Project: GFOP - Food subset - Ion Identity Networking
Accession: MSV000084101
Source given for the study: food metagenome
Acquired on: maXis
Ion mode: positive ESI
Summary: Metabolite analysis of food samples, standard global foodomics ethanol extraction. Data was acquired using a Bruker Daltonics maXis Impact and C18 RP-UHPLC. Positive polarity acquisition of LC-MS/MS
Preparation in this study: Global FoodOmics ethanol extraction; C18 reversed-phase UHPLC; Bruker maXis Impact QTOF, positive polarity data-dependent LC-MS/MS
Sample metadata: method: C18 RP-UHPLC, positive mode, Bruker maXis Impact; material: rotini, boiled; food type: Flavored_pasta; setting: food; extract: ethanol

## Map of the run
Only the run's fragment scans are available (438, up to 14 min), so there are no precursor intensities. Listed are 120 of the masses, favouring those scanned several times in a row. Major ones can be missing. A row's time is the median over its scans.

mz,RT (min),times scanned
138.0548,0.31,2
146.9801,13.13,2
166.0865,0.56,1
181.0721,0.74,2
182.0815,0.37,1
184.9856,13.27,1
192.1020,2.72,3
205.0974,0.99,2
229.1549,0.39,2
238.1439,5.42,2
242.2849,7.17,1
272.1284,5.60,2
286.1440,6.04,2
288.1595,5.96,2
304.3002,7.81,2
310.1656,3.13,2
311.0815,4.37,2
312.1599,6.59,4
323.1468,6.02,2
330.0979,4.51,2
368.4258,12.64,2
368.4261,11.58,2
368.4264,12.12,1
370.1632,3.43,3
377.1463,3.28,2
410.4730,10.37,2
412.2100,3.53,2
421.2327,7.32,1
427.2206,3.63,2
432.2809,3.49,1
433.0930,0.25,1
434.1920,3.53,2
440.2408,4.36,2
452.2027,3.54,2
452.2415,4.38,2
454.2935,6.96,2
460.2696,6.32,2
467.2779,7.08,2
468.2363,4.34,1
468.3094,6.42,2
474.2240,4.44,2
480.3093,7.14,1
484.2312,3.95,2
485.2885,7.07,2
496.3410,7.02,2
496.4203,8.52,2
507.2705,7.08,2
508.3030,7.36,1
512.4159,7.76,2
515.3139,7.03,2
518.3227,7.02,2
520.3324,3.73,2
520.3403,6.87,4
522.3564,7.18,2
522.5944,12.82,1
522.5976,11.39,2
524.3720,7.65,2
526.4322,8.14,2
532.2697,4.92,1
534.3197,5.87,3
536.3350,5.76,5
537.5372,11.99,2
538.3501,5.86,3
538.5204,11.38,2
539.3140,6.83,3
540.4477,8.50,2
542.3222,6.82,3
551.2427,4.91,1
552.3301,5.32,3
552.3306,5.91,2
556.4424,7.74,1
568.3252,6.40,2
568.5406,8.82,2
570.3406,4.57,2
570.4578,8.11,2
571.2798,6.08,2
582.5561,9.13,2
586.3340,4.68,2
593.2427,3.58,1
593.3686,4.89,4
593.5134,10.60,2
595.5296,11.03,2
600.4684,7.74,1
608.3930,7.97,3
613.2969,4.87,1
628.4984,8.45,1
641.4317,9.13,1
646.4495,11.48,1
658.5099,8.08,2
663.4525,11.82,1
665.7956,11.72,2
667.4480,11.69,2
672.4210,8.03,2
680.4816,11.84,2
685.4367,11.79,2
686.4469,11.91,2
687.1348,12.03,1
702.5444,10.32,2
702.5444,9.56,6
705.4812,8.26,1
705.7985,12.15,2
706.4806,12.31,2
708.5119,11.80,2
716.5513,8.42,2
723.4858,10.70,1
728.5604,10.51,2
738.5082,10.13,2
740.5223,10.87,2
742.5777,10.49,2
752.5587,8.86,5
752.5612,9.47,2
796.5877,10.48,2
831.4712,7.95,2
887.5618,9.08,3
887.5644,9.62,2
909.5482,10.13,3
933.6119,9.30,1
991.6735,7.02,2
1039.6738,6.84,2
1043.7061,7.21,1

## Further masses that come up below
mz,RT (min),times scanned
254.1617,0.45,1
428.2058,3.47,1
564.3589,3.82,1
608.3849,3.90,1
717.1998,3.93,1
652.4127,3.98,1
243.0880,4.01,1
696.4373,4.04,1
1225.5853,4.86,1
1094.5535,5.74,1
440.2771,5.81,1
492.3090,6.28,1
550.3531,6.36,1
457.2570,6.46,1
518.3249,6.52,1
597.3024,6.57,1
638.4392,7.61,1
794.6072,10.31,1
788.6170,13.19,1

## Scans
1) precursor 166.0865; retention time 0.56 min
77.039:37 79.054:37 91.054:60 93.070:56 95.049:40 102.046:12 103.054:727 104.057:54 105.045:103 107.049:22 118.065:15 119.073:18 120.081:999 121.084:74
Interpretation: Putatively Phenylalanine (C9H11NO2, [M+H]+): NC(Cc1ccccc1)C(=O)O.
Peak assignments:
m/z 79.054 C6H7+ from *c1ccccc1
m/z 91.054 C7H7+ benzyl/tropylium
m/z 93.070 C7H9+ from *Cc1ccccc1
m/z 95.049 C6H7O+
m/z 103.054 C8H7+
m/z 118.065 C8H8N+
m/z 120.081 C8H10N+ phenylalanine immonium

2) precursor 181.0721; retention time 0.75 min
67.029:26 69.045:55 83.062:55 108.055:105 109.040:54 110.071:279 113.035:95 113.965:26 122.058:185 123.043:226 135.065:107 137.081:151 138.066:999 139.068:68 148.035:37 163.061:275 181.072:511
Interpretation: Putatively Theobromine (C7H8N4O2, [M+H]+): Cn1cnc2c1c(=O)[nH]c(=O)n2C. Class: Imidazopyrimidines.
Peak assignments:
m/z 67.029 C3H3N2+
m/z 69.045 C3H5N2+
m/z 108.055 C5H6N3+
m/z 109.040 C5H5N2O+
m/z 110.071 C5H8N3+
m/z 113.035 C4H5N2O2+
m/z 122.058 C5H6N4+•
m/z 123.043 C5H5N3O+•
m/z 138.066 C6H8N3O+
m/z 163.061 C7H7N4O+
m/z 181.072 C7H9N4O2+ precursor

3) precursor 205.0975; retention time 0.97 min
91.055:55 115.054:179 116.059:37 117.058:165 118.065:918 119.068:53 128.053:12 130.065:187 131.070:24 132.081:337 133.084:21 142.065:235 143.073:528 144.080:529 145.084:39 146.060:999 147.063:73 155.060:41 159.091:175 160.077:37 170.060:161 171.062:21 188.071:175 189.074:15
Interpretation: Neutral formula C11H12N2O2 ([M+H]+); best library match Tryptophan, SMILES NC(Cc1c[nH]c2ccccc12)C(=O)O. Compound class: Organoheterocyclic compounds / Indoles and derivatives.
Peak assignments:
m/z 91.055 C7H7+
m/z 115.054 C9H7+
m/z 117.058 C8H7N+•
m/z 118.065 C8H8N+ from *c1c[nH]c2ccccc12
m/z 130.065 C9H8N+ indolylmethyl (quinolinium)
m/z 132.081 C9H10N+ from *Cc1c[nH]c2ccccc12
m/z 142.065 C10H8N+
m/z 143.073 C10H9N+•
m/z 144.080 C10H10N+
m/z 146.060 C9H8NO+
m/z 159.091 C10H11N2+ tryptophan immonium
m/z 170.060 C11H8NO+
m/z 188.071 C11H10NO2+

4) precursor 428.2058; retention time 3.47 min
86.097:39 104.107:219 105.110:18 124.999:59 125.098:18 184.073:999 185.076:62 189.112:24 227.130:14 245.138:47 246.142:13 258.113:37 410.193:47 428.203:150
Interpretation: Likely the lipid LPC 9:1;O2 (C17H34NO9P, [M+H]+). (p = 0.76).
Peak assignments:
m/z 104.107 C5H14NO+
m/z 245.138 C12H21O5+
m/z 410.193 C17H33NO8P+
m/z 428.203 C17H35NO9P+ precursor

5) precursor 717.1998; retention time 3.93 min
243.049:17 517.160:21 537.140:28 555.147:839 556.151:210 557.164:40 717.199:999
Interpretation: Tentatively helonioside A, COc1cc(C=CC(=O)OCC2OC(CO)(OC3OC(CO)C(O)C(O)C3O)C(OC(=O)C=Cc3ccc(O)c(OC)c3)C2O)ccc1O or a related isomer (C32H38O17, [M+Na]+). (p = 0.62).
Peak assignments:
m/z 555.147 C26H28NaO12+
m/z 717.199 C32H38NaO17+ precursor

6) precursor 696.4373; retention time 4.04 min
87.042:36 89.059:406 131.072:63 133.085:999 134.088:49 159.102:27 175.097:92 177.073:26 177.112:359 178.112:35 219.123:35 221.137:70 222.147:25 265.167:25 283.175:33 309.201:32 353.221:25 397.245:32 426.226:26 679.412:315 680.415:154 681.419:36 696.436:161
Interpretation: [M+NH4]+ of C30H62O16, probably HO-PEG15-OH, OCCOCCOCCOCCOCCOCCOCCOCCOCCOCCOCCOCCOCCOCCOCCO. (p = 0.76). Likely class: Organooxygen compounds.
Chance of each structure for C30H62O16 [M+NH4]+:
0.76 HO-PEG15-OH, OCCOCCOCCOCCOCCOCCOCCOCCOCCOCCOCCOCCOCCOCCOCCO
0.24 other
Peak assignments:
m/z 89.059 C4H9O2+ from *CCOCCO
m/z 133.085 C6H13O3+ from *CCOCCOCCO
m/z 177.112 C8H17O4+ from *CCOCCOCCOCCO
m/z 679.412 C30H63O16+
m/z 696.436 C30H66NO16+ precursor

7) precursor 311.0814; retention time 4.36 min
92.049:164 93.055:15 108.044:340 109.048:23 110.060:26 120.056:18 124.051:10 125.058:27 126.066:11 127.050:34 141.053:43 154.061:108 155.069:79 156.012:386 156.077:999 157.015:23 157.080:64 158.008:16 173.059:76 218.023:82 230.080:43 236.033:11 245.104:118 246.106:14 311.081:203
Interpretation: [M+H]+ of C12H14N4O4S, probably Sulfadimethoxine, COc1cc(NS(=O)(=O)c2ccc(N)cc2)nc(OC)n1. (p = 0.79). Likely class: Benzene and substituted derivatives.
Chance of each structure for C12H14N4O4S [M+H]+:
0.79 Sulfadimethoxine, COc1cc(NS(=O)(=O)c2ccc(N)cc2)nc(OC)n1
0.09 sulphamoprine, COc1cc(OC)nc(NS(=O)(=O)c2ccc(N)cc2)n1
0.05 Sulfadoxine, COc1ncnc(NS(=O)(=O)c2ccc(N)cc2)c1OC
0.07 other
Peak assignments:
m/z 92.049 C6H6N+ from *c1ccc(N)cc1
m/z 108.044 C6H6NO+
m/z 154.061 C6H8N3O2+ from *Nc1cc(OC)nc(OC)n1
m/z 156.012 C6H6NO2S+ from *S(=O)(=O)c1ccc(N)cc1
m/z 156.077 C6H10N3O2+ from *Nc1cc(OC)nc(OC)n1
m/z 218.023 C6H8N3O4S+ from *S(=O)(=O)Nc1cc(OC)nc(OC)n1
m/z 245.104 C12H13N4O2+
m/z 311.081 C12H15N4O4S+ precursor

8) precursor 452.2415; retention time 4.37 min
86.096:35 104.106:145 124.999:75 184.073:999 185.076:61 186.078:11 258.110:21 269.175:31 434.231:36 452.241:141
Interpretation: A weak lead: LPC 12:2;O, C20H38NO8P, [M+H]+. (p = 0.80).
Peak assignments:
m/z 104.106 C5H14NO+
m/z 124.999 C2H6O4P+
m/z 452.241 C20H39NO8P+ precursor

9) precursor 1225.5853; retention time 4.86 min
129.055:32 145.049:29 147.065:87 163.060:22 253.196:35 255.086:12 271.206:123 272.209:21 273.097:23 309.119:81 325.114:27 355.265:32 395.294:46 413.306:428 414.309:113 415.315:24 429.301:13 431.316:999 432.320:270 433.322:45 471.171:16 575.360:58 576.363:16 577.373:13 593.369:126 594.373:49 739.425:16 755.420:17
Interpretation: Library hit: OC1C(OC2OC(C)C(O)C(O)C2O)C(CO)OC(OC2CCC3(C)C(=CCC4C3CCC3(C)C4CC4OC5(CCC(C)(COC6OC(CO)C(O)C(O)C6O)O5)C(C)C43)C2)C1OC1OC(CO)C(O)C(OC2OC(CO)C(O)C(O)C2O)C1O; C57H92O28; [M+H]+. A positional isomer or stereoisomer could give the same spectrum. Class: Lipids and lipid-like molecules > Steroids and steroid derivatives.
Peak assignments:
m/z 129.055 C6H9O3+
m/z 145.049 C6H9O4+
m/z 147.065 C6H11O4+
m/z 163.060 C6H11O5+
m/z 253.196 C19H25+
m/z 271.206 C19H27O+
m/z 273.097 C12H17O7+
m/z 309.119 C12H21O9+
m/z 325.114 C12H21O10+
m/z 395.294 C27H39O2+
m/z 413.306 C27H41O3+
m/z 429.301 C27H41O4+
m/z 431.316 C27H43O4+
m/z 471.171 C18H31O14+

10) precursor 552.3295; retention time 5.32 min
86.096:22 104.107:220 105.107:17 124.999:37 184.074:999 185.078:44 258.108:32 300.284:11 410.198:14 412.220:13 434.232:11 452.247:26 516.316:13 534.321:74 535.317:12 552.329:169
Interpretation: A weak lead: LPC 18:2;O2, C26H50NO9P, [M+H]+. (p = 0.89).
Peak assignments:
m/z 104.107 C5H14NO+
m/z 534.321 C26H49NO8P+
m/z 552.329 C26H51NO9P+ precursor

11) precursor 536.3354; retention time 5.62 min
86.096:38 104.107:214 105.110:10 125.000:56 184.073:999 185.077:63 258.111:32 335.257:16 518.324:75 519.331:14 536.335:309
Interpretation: A weak lead: LPC 18:2;O, C26H50NO8P, [M+H]+. (p = 0.94).
Peak assignments:
m/z 104.107 C5H14NO+
m/z 125.000 C2H6O4P+
m/z 518.324 C26H49NO7P+
m/z 536.335 C26H51NO8P+ precursor

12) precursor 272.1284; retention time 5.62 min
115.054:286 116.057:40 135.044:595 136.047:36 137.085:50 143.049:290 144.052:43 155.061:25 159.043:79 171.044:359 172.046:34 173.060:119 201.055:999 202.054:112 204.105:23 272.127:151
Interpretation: Putatively Piperyline (C16H17NO3, [M+H]+): c12cc(C=CC=CC(=O)N3CCCC3)ccc1OCO2.
Peak assignments:
m/z 115.054 C9H7+
m/z 135.044 C8H7O2+
m/z 143.049 C10H7O+
m/z 171.044 C11H7O2+
m/z 173.060 C11H9O2+ from *C=CC=Cc1ccc2c(c1)OCO2
m/z 201.055 C12H9O3+ from *C(=O)C=CC=Cc1ccc2c(c1)OCO2
m/z 272.127 C16H18NO3+ precursor

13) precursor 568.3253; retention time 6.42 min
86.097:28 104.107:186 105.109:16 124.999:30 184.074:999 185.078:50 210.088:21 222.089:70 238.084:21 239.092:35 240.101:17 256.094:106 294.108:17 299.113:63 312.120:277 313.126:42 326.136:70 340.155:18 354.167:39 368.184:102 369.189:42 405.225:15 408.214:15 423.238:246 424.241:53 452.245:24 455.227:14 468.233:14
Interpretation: A weak lead: PC 18:1;O2, C26H50NO10P, [M+H]+. (p = 0.59).
Peak assignments:
m/z 104.107 C5H14NO+
m/z 222.089 C8H17NO4P+
m/z 256.094 C8H19NO6P+
m/z 299.113 C14H19O7+
m/z 312.120 C11H23NO7P+
m/z 326.136 C12H25NO7P+
m/z 368.184 C15H31NO7P+
m/z 423.238 C23H35O7+

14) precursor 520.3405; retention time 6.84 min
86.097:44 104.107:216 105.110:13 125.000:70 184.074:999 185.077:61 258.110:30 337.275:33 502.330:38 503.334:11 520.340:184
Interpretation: lysophosphatidylcholine; LPC 18:2; C26H50NO7P; [M+H]+.
Peak assignments:
m/z 86.097 C5H12N+
m/z 104.107 C5H14NO+
m/z 125.000 C2H6O4P+
m/z 520.340 C26H51NO7P+ precursor

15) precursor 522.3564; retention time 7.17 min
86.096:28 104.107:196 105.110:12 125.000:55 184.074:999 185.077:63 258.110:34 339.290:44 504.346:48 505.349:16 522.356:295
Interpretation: Fragments are those of a lysophosphatidylcholine. Mass fits LPC 18:1, C26H52NO7P, as [M+H]+.
Peak assignments:
m/z 104.107 C5H14NO+
m/z 125.000 C2H6O4P+
m/z 339.290 C21H39O3+
m/z 504.346 C26H51NO6P+
m/z 522.356 C26H53NO7P+ precursor

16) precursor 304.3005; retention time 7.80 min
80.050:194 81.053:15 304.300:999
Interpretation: Cetylpyridinium, CCCCCCCCCCCCCCCC[n+]1ccccc1 or a close isomer (C21H38N, [M]+). (p = 0.91).
Peak assignments:
m/z 80.050 C5H6N+
m/z 304.300 C21H38N+ precursor

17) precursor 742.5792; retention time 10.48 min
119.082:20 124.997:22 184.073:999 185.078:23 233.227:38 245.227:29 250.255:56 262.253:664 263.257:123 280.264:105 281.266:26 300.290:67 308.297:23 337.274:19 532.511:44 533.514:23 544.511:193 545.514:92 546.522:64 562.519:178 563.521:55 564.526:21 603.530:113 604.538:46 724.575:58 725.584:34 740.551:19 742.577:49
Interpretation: [M+H]+ of PC O-34:3, C42H80NO7P (rule-based lipid annotation).
Peak assignments:
m/z 262.253 C18H32N+
m/z 280.264 C18H34NO+
m/z 300.290 C18H38NO2+
m/z 544.511 C36H66NO2+
m/z 546.522 C36H68NO2+
m/z 562.519 C36H68NO3+
m/z 742.577 C42H81NO7P+ precursor

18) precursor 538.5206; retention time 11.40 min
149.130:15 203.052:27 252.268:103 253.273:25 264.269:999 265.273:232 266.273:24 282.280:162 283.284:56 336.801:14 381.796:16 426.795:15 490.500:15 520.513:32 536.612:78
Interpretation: Lipid: Cer 18:1;O2/16:0 (C34H67NO3, [M+H]+).
Peak assignments:
m/z 252.268 C17H34N+
m/z 264.269 C18H34N+
m/z 282.280 C18H36NO+

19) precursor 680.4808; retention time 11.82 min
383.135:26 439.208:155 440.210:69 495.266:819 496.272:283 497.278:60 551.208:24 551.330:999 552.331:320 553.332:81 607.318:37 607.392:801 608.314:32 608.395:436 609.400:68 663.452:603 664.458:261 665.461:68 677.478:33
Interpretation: [M+NH4]+ of C42H63O4P, probably Tris(2,4-di-tert-butylphenyl)phosphate, CC(C)(C)c1ccc(OP(=O)(Oc2ccc(C(C)(C)C)cc2C(C)(C)C)Oc2ccc(C(C)(C)C)cc2C(C)(C)C)c(C(C)(C)C)c1. (p = 0.80).
Chance of each structure for C42H63O4P [M+NH4]+:
0.80 Tris(2,4-di-tert-butylphenyl)phosphate, CC(C)(C)c1ccc(OP(=O)(Oc2ccc(C(C)(C)C)cc2C(C)(C)C)Oc2ccc(C(C)(C)C)cc2C(C)(C)C)c(C(C)(C)C)c1
0.20 other
Peak assignments:
m/z 495.266 C30H40O4P+
m/z 551.330 C34H48O4P+
m/z 607.392 C38H56O4P+
m/z 663.452 C42H64O4P+

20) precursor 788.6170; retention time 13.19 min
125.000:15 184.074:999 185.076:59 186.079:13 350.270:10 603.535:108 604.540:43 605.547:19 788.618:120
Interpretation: Level 3: PC 36:1 | C44H86NO8P | [M+H]+.
Peak assignments:
m/z 603.535 C39H71O4+
m/z 788.618 C44H87NO8P+ precursor

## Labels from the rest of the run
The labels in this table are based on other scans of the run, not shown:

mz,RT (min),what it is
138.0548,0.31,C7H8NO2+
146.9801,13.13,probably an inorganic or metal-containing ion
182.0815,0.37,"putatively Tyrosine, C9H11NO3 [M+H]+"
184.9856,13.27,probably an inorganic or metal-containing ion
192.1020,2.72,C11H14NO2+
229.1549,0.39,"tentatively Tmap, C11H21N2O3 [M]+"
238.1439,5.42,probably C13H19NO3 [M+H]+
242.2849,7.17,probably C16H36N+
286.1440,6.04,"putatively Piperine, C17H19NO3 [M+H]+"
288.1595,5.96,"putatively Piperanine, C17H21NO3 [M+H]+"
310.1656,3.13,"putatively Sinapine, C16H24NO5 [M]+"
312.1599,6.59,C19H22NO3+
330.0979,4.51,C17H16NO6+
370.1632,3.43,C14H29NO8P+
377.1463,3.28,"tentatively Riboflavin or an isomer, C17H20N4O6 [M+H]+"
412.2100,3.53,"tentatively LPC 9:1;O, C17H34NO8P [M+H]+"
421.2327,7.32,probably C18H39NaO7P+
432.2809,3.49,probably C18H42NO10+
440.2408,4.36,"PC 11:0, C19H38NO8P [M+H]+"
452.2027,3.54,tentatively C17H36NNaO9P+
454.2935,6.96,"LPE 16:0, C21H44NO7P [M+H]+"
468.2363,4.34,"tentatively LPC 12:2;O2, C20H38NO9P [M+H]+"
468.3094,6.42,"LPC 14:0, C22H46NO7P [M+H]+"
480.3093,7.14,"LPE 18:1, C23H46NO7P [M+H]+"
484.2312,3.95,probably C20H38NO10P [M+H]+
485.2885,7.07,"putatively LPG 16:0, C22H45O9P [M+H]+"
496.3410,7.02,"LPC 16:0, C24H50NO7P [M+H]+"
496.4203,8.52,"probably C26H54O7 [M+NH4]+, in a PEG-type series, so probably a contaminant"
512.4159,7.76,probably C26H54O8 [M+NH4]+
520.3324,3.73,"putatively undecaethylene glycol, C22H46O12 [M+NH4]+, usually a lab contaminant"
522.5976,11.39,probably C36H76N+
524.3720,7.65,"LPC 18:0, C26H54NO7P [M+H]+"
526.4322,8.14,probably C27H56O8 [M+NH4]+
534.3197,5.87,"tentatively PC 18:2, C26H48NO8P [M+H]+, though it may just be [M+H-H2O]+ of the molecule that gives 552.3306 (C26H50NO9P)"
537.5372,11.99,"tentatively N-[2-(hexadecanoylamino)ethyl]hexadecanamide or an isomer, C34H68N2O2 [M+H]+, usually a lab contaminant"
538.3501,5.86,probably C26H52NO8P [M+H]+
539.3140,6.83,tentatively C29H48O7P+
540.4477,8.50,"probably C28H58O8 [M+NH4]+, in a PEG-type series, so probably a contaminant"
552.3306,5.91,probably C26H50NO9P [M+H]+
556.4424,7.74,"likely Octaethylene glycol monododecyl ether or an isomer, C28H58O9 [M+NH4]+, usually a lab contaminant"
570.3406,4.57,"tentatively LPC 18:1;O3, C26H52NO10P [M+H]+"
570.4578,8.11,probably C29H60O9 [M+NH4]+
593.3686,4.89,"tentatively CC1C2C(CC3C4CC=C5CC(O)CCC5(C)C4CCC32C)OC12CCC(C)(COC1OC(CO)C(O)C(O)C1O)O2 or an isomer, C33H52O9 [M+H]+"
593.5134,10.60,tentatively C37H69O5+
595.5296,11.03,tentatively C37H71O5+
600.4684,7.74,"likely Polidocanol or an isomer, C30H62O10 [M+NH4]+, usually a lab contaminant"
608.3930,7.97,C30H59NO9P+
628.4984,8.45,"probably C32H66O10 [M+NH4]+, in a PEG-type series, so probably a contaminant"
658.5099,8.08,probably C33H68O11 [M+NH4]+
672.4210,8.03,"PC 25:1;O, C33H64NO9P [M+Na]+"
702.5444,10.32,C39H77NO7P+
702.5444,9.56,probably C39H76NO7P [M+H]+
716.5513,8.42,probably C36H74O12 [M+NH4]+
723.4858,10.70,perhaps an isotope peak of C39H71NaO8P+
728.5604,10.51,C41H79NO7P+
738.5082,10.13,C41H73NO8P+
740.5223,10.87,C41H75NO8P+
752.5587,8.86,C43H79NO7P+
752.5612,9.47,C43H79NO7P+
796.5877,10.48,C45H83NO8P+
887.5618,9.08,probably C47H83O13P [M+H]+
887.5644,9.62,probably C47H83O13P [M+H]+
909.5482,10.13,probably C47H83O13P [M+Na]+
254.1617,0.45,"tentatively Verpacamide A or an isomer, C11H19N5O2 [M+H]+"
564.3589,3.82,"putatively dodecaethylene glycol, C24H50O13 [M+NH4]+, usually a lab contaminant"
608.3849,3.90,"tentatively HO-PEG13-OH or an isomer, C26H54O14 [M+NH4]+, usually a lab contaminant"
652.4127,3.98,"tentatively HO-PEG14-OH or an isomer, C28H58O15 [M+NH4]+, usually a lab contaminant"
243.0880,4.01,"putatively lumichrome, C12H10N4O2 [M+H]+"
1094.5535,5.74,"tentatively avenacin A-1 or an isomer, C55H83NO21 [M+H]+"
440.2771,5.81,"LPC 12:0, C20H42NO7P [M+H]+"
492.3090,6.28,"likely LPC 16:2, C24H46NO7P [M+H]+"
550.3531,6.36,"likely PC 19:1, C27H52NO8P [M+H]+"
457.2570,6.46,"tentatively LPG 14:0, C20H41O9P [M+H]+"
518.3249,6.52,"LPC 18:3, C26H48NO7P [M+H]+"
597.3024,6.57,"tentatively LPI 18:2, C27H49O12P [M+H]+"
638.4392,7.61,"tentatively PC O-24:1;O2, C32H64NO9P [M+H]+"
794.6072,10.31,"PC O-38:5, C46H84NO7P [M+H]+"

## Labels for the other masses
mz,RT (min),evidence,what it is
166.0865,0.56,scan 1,"putatively Phenylalanine, C9H11NO2 [M+H]+"
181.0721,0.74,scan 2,"putatively Theobromine, C7H8N4O2 [M+H]+"
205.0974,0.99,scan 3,"putatively Tryptophan, C11H12N2O2 [M+H]+"
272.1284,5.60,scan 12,"putatively Piperyline, C16H17NO3 [M+H]+"
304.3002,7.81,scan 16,"Cetylpyridinium or an isomer, C21H38N [M]+, usually a lab contaminant"
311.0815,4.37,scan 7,"likely Sulfadimethoxine, C12H14N4O4S [M+H]+, often an added standard"
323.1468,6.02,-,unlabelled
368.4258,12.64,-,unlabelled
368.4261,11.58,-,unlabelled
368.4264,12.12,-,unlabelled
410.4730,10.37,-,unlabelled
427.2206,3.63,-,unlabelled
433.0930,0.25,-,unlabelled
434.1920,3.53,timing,probably [M+Na]+ of the molecule that gives 412.2100 (tentatively LPC 9:1;O)
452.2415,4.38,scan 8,"tentatively LPC 12:2;O, C20H38NO8P [M+H]+"
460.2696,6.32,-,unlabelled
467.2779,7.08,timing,probably [M+H-H2O]+ of the molecule that gives 485.2885 (putatively LPG 16:0)
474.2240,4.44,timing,probably [M+Na]+ of the molecule that gives 452.2415 (tentatively LPC 12:2;O)
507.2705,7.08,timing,probably [M+Na]+ of the molecule that gives 485.2885 (putatively LPG 16:0)
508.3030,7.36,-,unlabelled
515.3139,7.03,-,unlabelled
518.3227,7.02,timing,probably [M+Na]+ of the molecule that gives 496.3410 (LPC 16:0)
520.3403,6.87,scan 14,"LPC 18:2, C26H50NO7P [M+H]+"
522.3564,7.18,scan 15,"LPC 18:1, C26H52NO7P [M+H]+"
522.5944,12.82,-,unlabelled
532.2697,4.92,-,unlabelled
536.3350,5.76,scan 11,"tentatively LPC 18:2;O, C26H50NO8P [M+H]+"
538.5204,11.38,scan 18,"Cer 18:1;O2/16:0, C34H67NO3 [M+H]+"
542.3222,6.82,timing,probably [M+Na]+ of the molecule that gives 520.3403 (LPC 18:2)
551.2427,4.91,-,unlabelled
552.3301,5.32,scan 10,"tentatively LPC 18:2;O2, C26H50NO9P [M+H]+"
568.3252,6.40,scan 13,"tentatively PC 18:1;O2, C26H50NO10P [M+H]+"
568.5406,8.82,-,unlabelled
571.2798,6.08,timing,probably [2M+H]+ of the molecule that gives 286.1440 (putatively Piperine)
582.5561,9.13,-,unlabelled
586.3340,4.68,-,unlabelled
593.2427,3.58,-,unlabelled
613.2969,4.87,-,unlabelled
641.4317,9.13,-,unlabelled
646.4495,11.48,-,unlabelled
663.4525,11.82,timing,"probably [M+H]+ of the molecule that gives 680.4816 (likely Tris(2,4-di-tert-butylphenyl)phosphate), usually a lab contaminant"
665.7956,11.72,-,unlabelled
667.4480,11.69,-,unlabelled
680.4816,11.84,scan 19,"likely Tris(2,4-di-tert-butylphenyl)phosphate, C42H63O4P [M+NH4]+, usually a lab contaminant"
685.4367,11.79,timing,"probably [M+Na]+ of the molecule that gives 680.4816 (likely Tris(2,4-di-tert-butylphenyl)phosphate), usually a lab contaminant"
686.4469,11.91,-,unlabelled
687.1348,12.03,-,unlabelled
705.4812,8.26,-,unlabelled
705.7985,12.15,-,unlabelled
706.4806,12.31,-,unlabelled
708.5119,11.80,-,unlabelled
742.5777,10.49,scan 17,"PC O-34:3, C42H80NO7P [M+H]+"
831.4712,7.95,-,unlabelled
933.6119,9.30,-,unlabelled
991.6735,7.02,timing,probably [2M+H]+ of the molecule that gives 496.3410 (LPC 16:0)
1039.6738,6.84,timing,probably [2M+H]+ of the molecule that gives 520.3403 (LPC 18:2)
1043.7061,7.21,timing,probably [2M+H]+ of the molecule that gives 522.3564 (LPC 18:1)
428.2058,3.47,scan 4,"likely LPC 9:1;O2, C17H34NO9P [M+H]+"
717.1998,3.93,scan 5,"tentatively helonioside A or an isomer, C32H38O17 [M+Na]+"
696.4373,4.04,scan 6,"likely HO-PEG15-OH, C30H62O16 [M+NH4]+, usually a lab contaminant"
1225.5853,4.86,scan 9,"putatively CC1OC(OC2C(CO)OC(OC3CCC4(C)C(=CCC5C4CCC4(C)C5CC5OC6(CCC(C)(COC7OC(CO)C(O)C(O)C7O)O6)C(C)C54)C3)C(OC3OC(CO)C(O)C(OC4OC(CO)C(O)C(O)C4O)C3O)C2O)C(O)C(O)C1O or an isomer, C57H92O28 [M+H]+"
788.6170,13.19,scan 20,"PC 36:1, C44H86NO8P [M+H]+"

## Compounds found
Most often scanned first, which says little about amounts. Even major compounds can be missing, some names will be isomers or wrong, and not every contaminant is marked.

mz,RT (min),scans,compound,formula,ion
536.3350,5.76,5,tentatively LPC 18:2;O,C26H50NO8P,[M+H]+
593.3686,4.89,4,tentatively CC1C2C(CC3C4CC=C5CC(O)CCC5(C)C4CCC32C)OC12CCC(C)(COC1OC(CO)C(O)C(O)C1O)O2 or an isomer,C33H52O9,[M+H]+
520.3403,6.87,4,LPC 18:2,C26H50NO7P,[M+H]+
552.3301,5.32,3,tentatively LPC 18:2;O2,C26H50NO9P,[M+H]+
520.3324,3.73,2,"putatively undecaethylene glycol, usually a lab contaminant",C22H46O12,[M+NH4]+
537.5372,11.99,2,"tentatively N-[2-(hexadecanoylamino)ethyl]hexadecanamide or an isomer, usually a lab contaminant",C34H68N2O2,[M+H]+
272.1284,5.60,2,putatively Piperyline,C16H17NO3,[M+H]+
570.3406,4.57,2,tentatively LPC 18:1;O3,C26H52NO10P,[M+H]+
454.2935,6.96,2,LPE 16:0,C21H44NO7P,[M+H]+
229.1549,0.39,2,tentatively Tmap,C11H21N2O3,[M]+
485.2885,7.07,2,putatively LPG 16:0,C22H45O9P,[M+H]+
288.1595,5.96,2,putatively Piperanine,C17H21NO3,[M+H]+
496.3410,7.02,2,LPC 16:0,C24H50NO7P,[M+H]+
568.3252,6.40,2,tentatively PC 18:1;O2,C26H50NO10P,[M+H]+
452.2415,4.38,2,tentatively LPC 12:2;O,C20H38NO8P,[M+H]+
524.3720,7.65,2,LPC 18:0,C26H54NO7P,[M+H]+
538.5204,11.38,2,Cer 18:1;O2/16:0,C34H67NO3,[M+H]+
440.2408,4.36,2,PC 11:0,C19H38NO8P,[M+H]+
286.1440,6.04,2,putatively Piperine,C17H19NO3,[M+H]+
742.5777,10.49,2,PC O-34:3,C42H80NO7P,[M+H]+
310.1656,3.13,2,putatively Sinapine,C16H24NO5,[M]+
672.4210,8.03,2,PC 25:1;O,C33H64NO9P,[M+Na]+
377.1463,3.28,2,tentatively Riboflavin or an isomer,C17H20N4O6,[M+H]+
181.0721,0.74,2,putatively Theobromine,C7H8N4O2,[M+H]+
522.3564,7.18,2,LPC 18:1,C26H52NO7P,[M+H]+
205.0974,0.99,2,putatively Tryptophan,C11H12N2O2,[M+H]+
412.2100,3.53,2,tentatively LPC 9:1;O,C17H34NO8P,[M+H]+
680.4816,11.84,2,"likely Tris(2,4-di-tert-butylphenyl)phosphate, usually a lab contaminant",C42H63O4P,[M+NH4]+
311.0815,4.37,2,"likely Sulfadimethoxine, often an added standard",C12H14N4O4S,[M+H]+
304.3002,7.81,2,"Cetylpyridinium or an isomer, usually a lab contaminant",C21H38N,[M]+
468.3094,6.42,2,LPC 14:0,C22H46NO7P,[M+H]+
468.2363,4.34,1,tentatively LPC 12:2;O2,C20H38NO9P,[M+H]+
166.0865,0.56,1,putatively Phenylalanine,C9H11NO2,[M+H]+
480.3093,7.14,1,LPE 18:1,C23H46NO7P,[M+H]+
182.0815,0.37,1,putatively Tyrosine,C9H11NO3,[M+H]+
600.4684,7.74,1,"likely Polidocanol or an isomer, usually a lab contaminant",C30H62O10,[M+NH4]+
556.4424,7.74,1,"likely Octaethylene glycol monododecyl ether or an isomer, usually a lab contaminant",C28H58O9,[M+NH4]+
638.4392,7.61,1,tentatively PC O-24:1;O2,C32H64NO9P,[M+H]+
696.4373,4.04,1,"likely HO-PEG15-OH, usually a lab contaminant",C30H62O16,[M+NH4]+
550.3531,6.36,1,likely PC 19:1,C27H52NO8P,[M+H]+
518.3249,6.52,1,LPC 18:3,C26H48NO7P,[M+H]+
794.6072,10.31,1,PC O-38:5,C46H84NO7P,[M+H]+
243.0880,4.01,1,putatively lumichrome,C12H10N4O2,[M+H]+
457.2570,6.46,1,tentatively LPG 14:0,C20H41O9P,[M+H]+
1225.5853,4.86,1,putatively CC1OC(OC2C(CO)OC(OC3CCC4(C)C(=CCC5C4CCC4(C)C5CC5OC6(CCC(C)(COC7OC(CO)C(O)C(O)C7O)O6)C(C)C54)C3)C(OC3OC(CO)C(O)C(OC4OC(CO)C(O)C(O)C4O)C3O)C2O)C(O)C(O)C1O or an isomer,C57H92O28,[M+H]+
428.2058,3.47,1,likely LPC 9:1;O2,C17H34NO9P,[M+H]+
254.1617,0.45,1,tentatively Verpacamide A or an isomer,C11H19N5O2,[M+H]+
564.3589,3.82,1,"putatively dodecaethylene glycol, usually a lab contaminant",C24H50O13,[M+NH4]+
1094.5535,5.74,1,tentatively avenacin A-1 or an isomer,C55H83NO21,[M+H]+
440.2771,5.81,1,LPC 12:0,C20H42NO7P,[M+H]+
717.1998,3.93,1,tentatively helonioside A or an isomer,C32H38O17,[M+Na]+
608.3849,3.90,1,"tentatively HO-PEG13-OH or an isomer, usually a lab contaminant",C26H54O14,[M+NH4]+
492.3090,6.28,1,likely LPC 16:2,C24H46NO7P,[M+H]+
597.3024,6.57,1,tentatively LPI 18:2,C27H49O12P,[M+H]+
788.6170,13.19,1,PC 36:1,C44H86NO8P,[M+H]+
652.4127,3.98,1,"tentatively HO-PEG14-OH or an isomer, usually a lab contaminant",C28H58O15,[M+NH4]+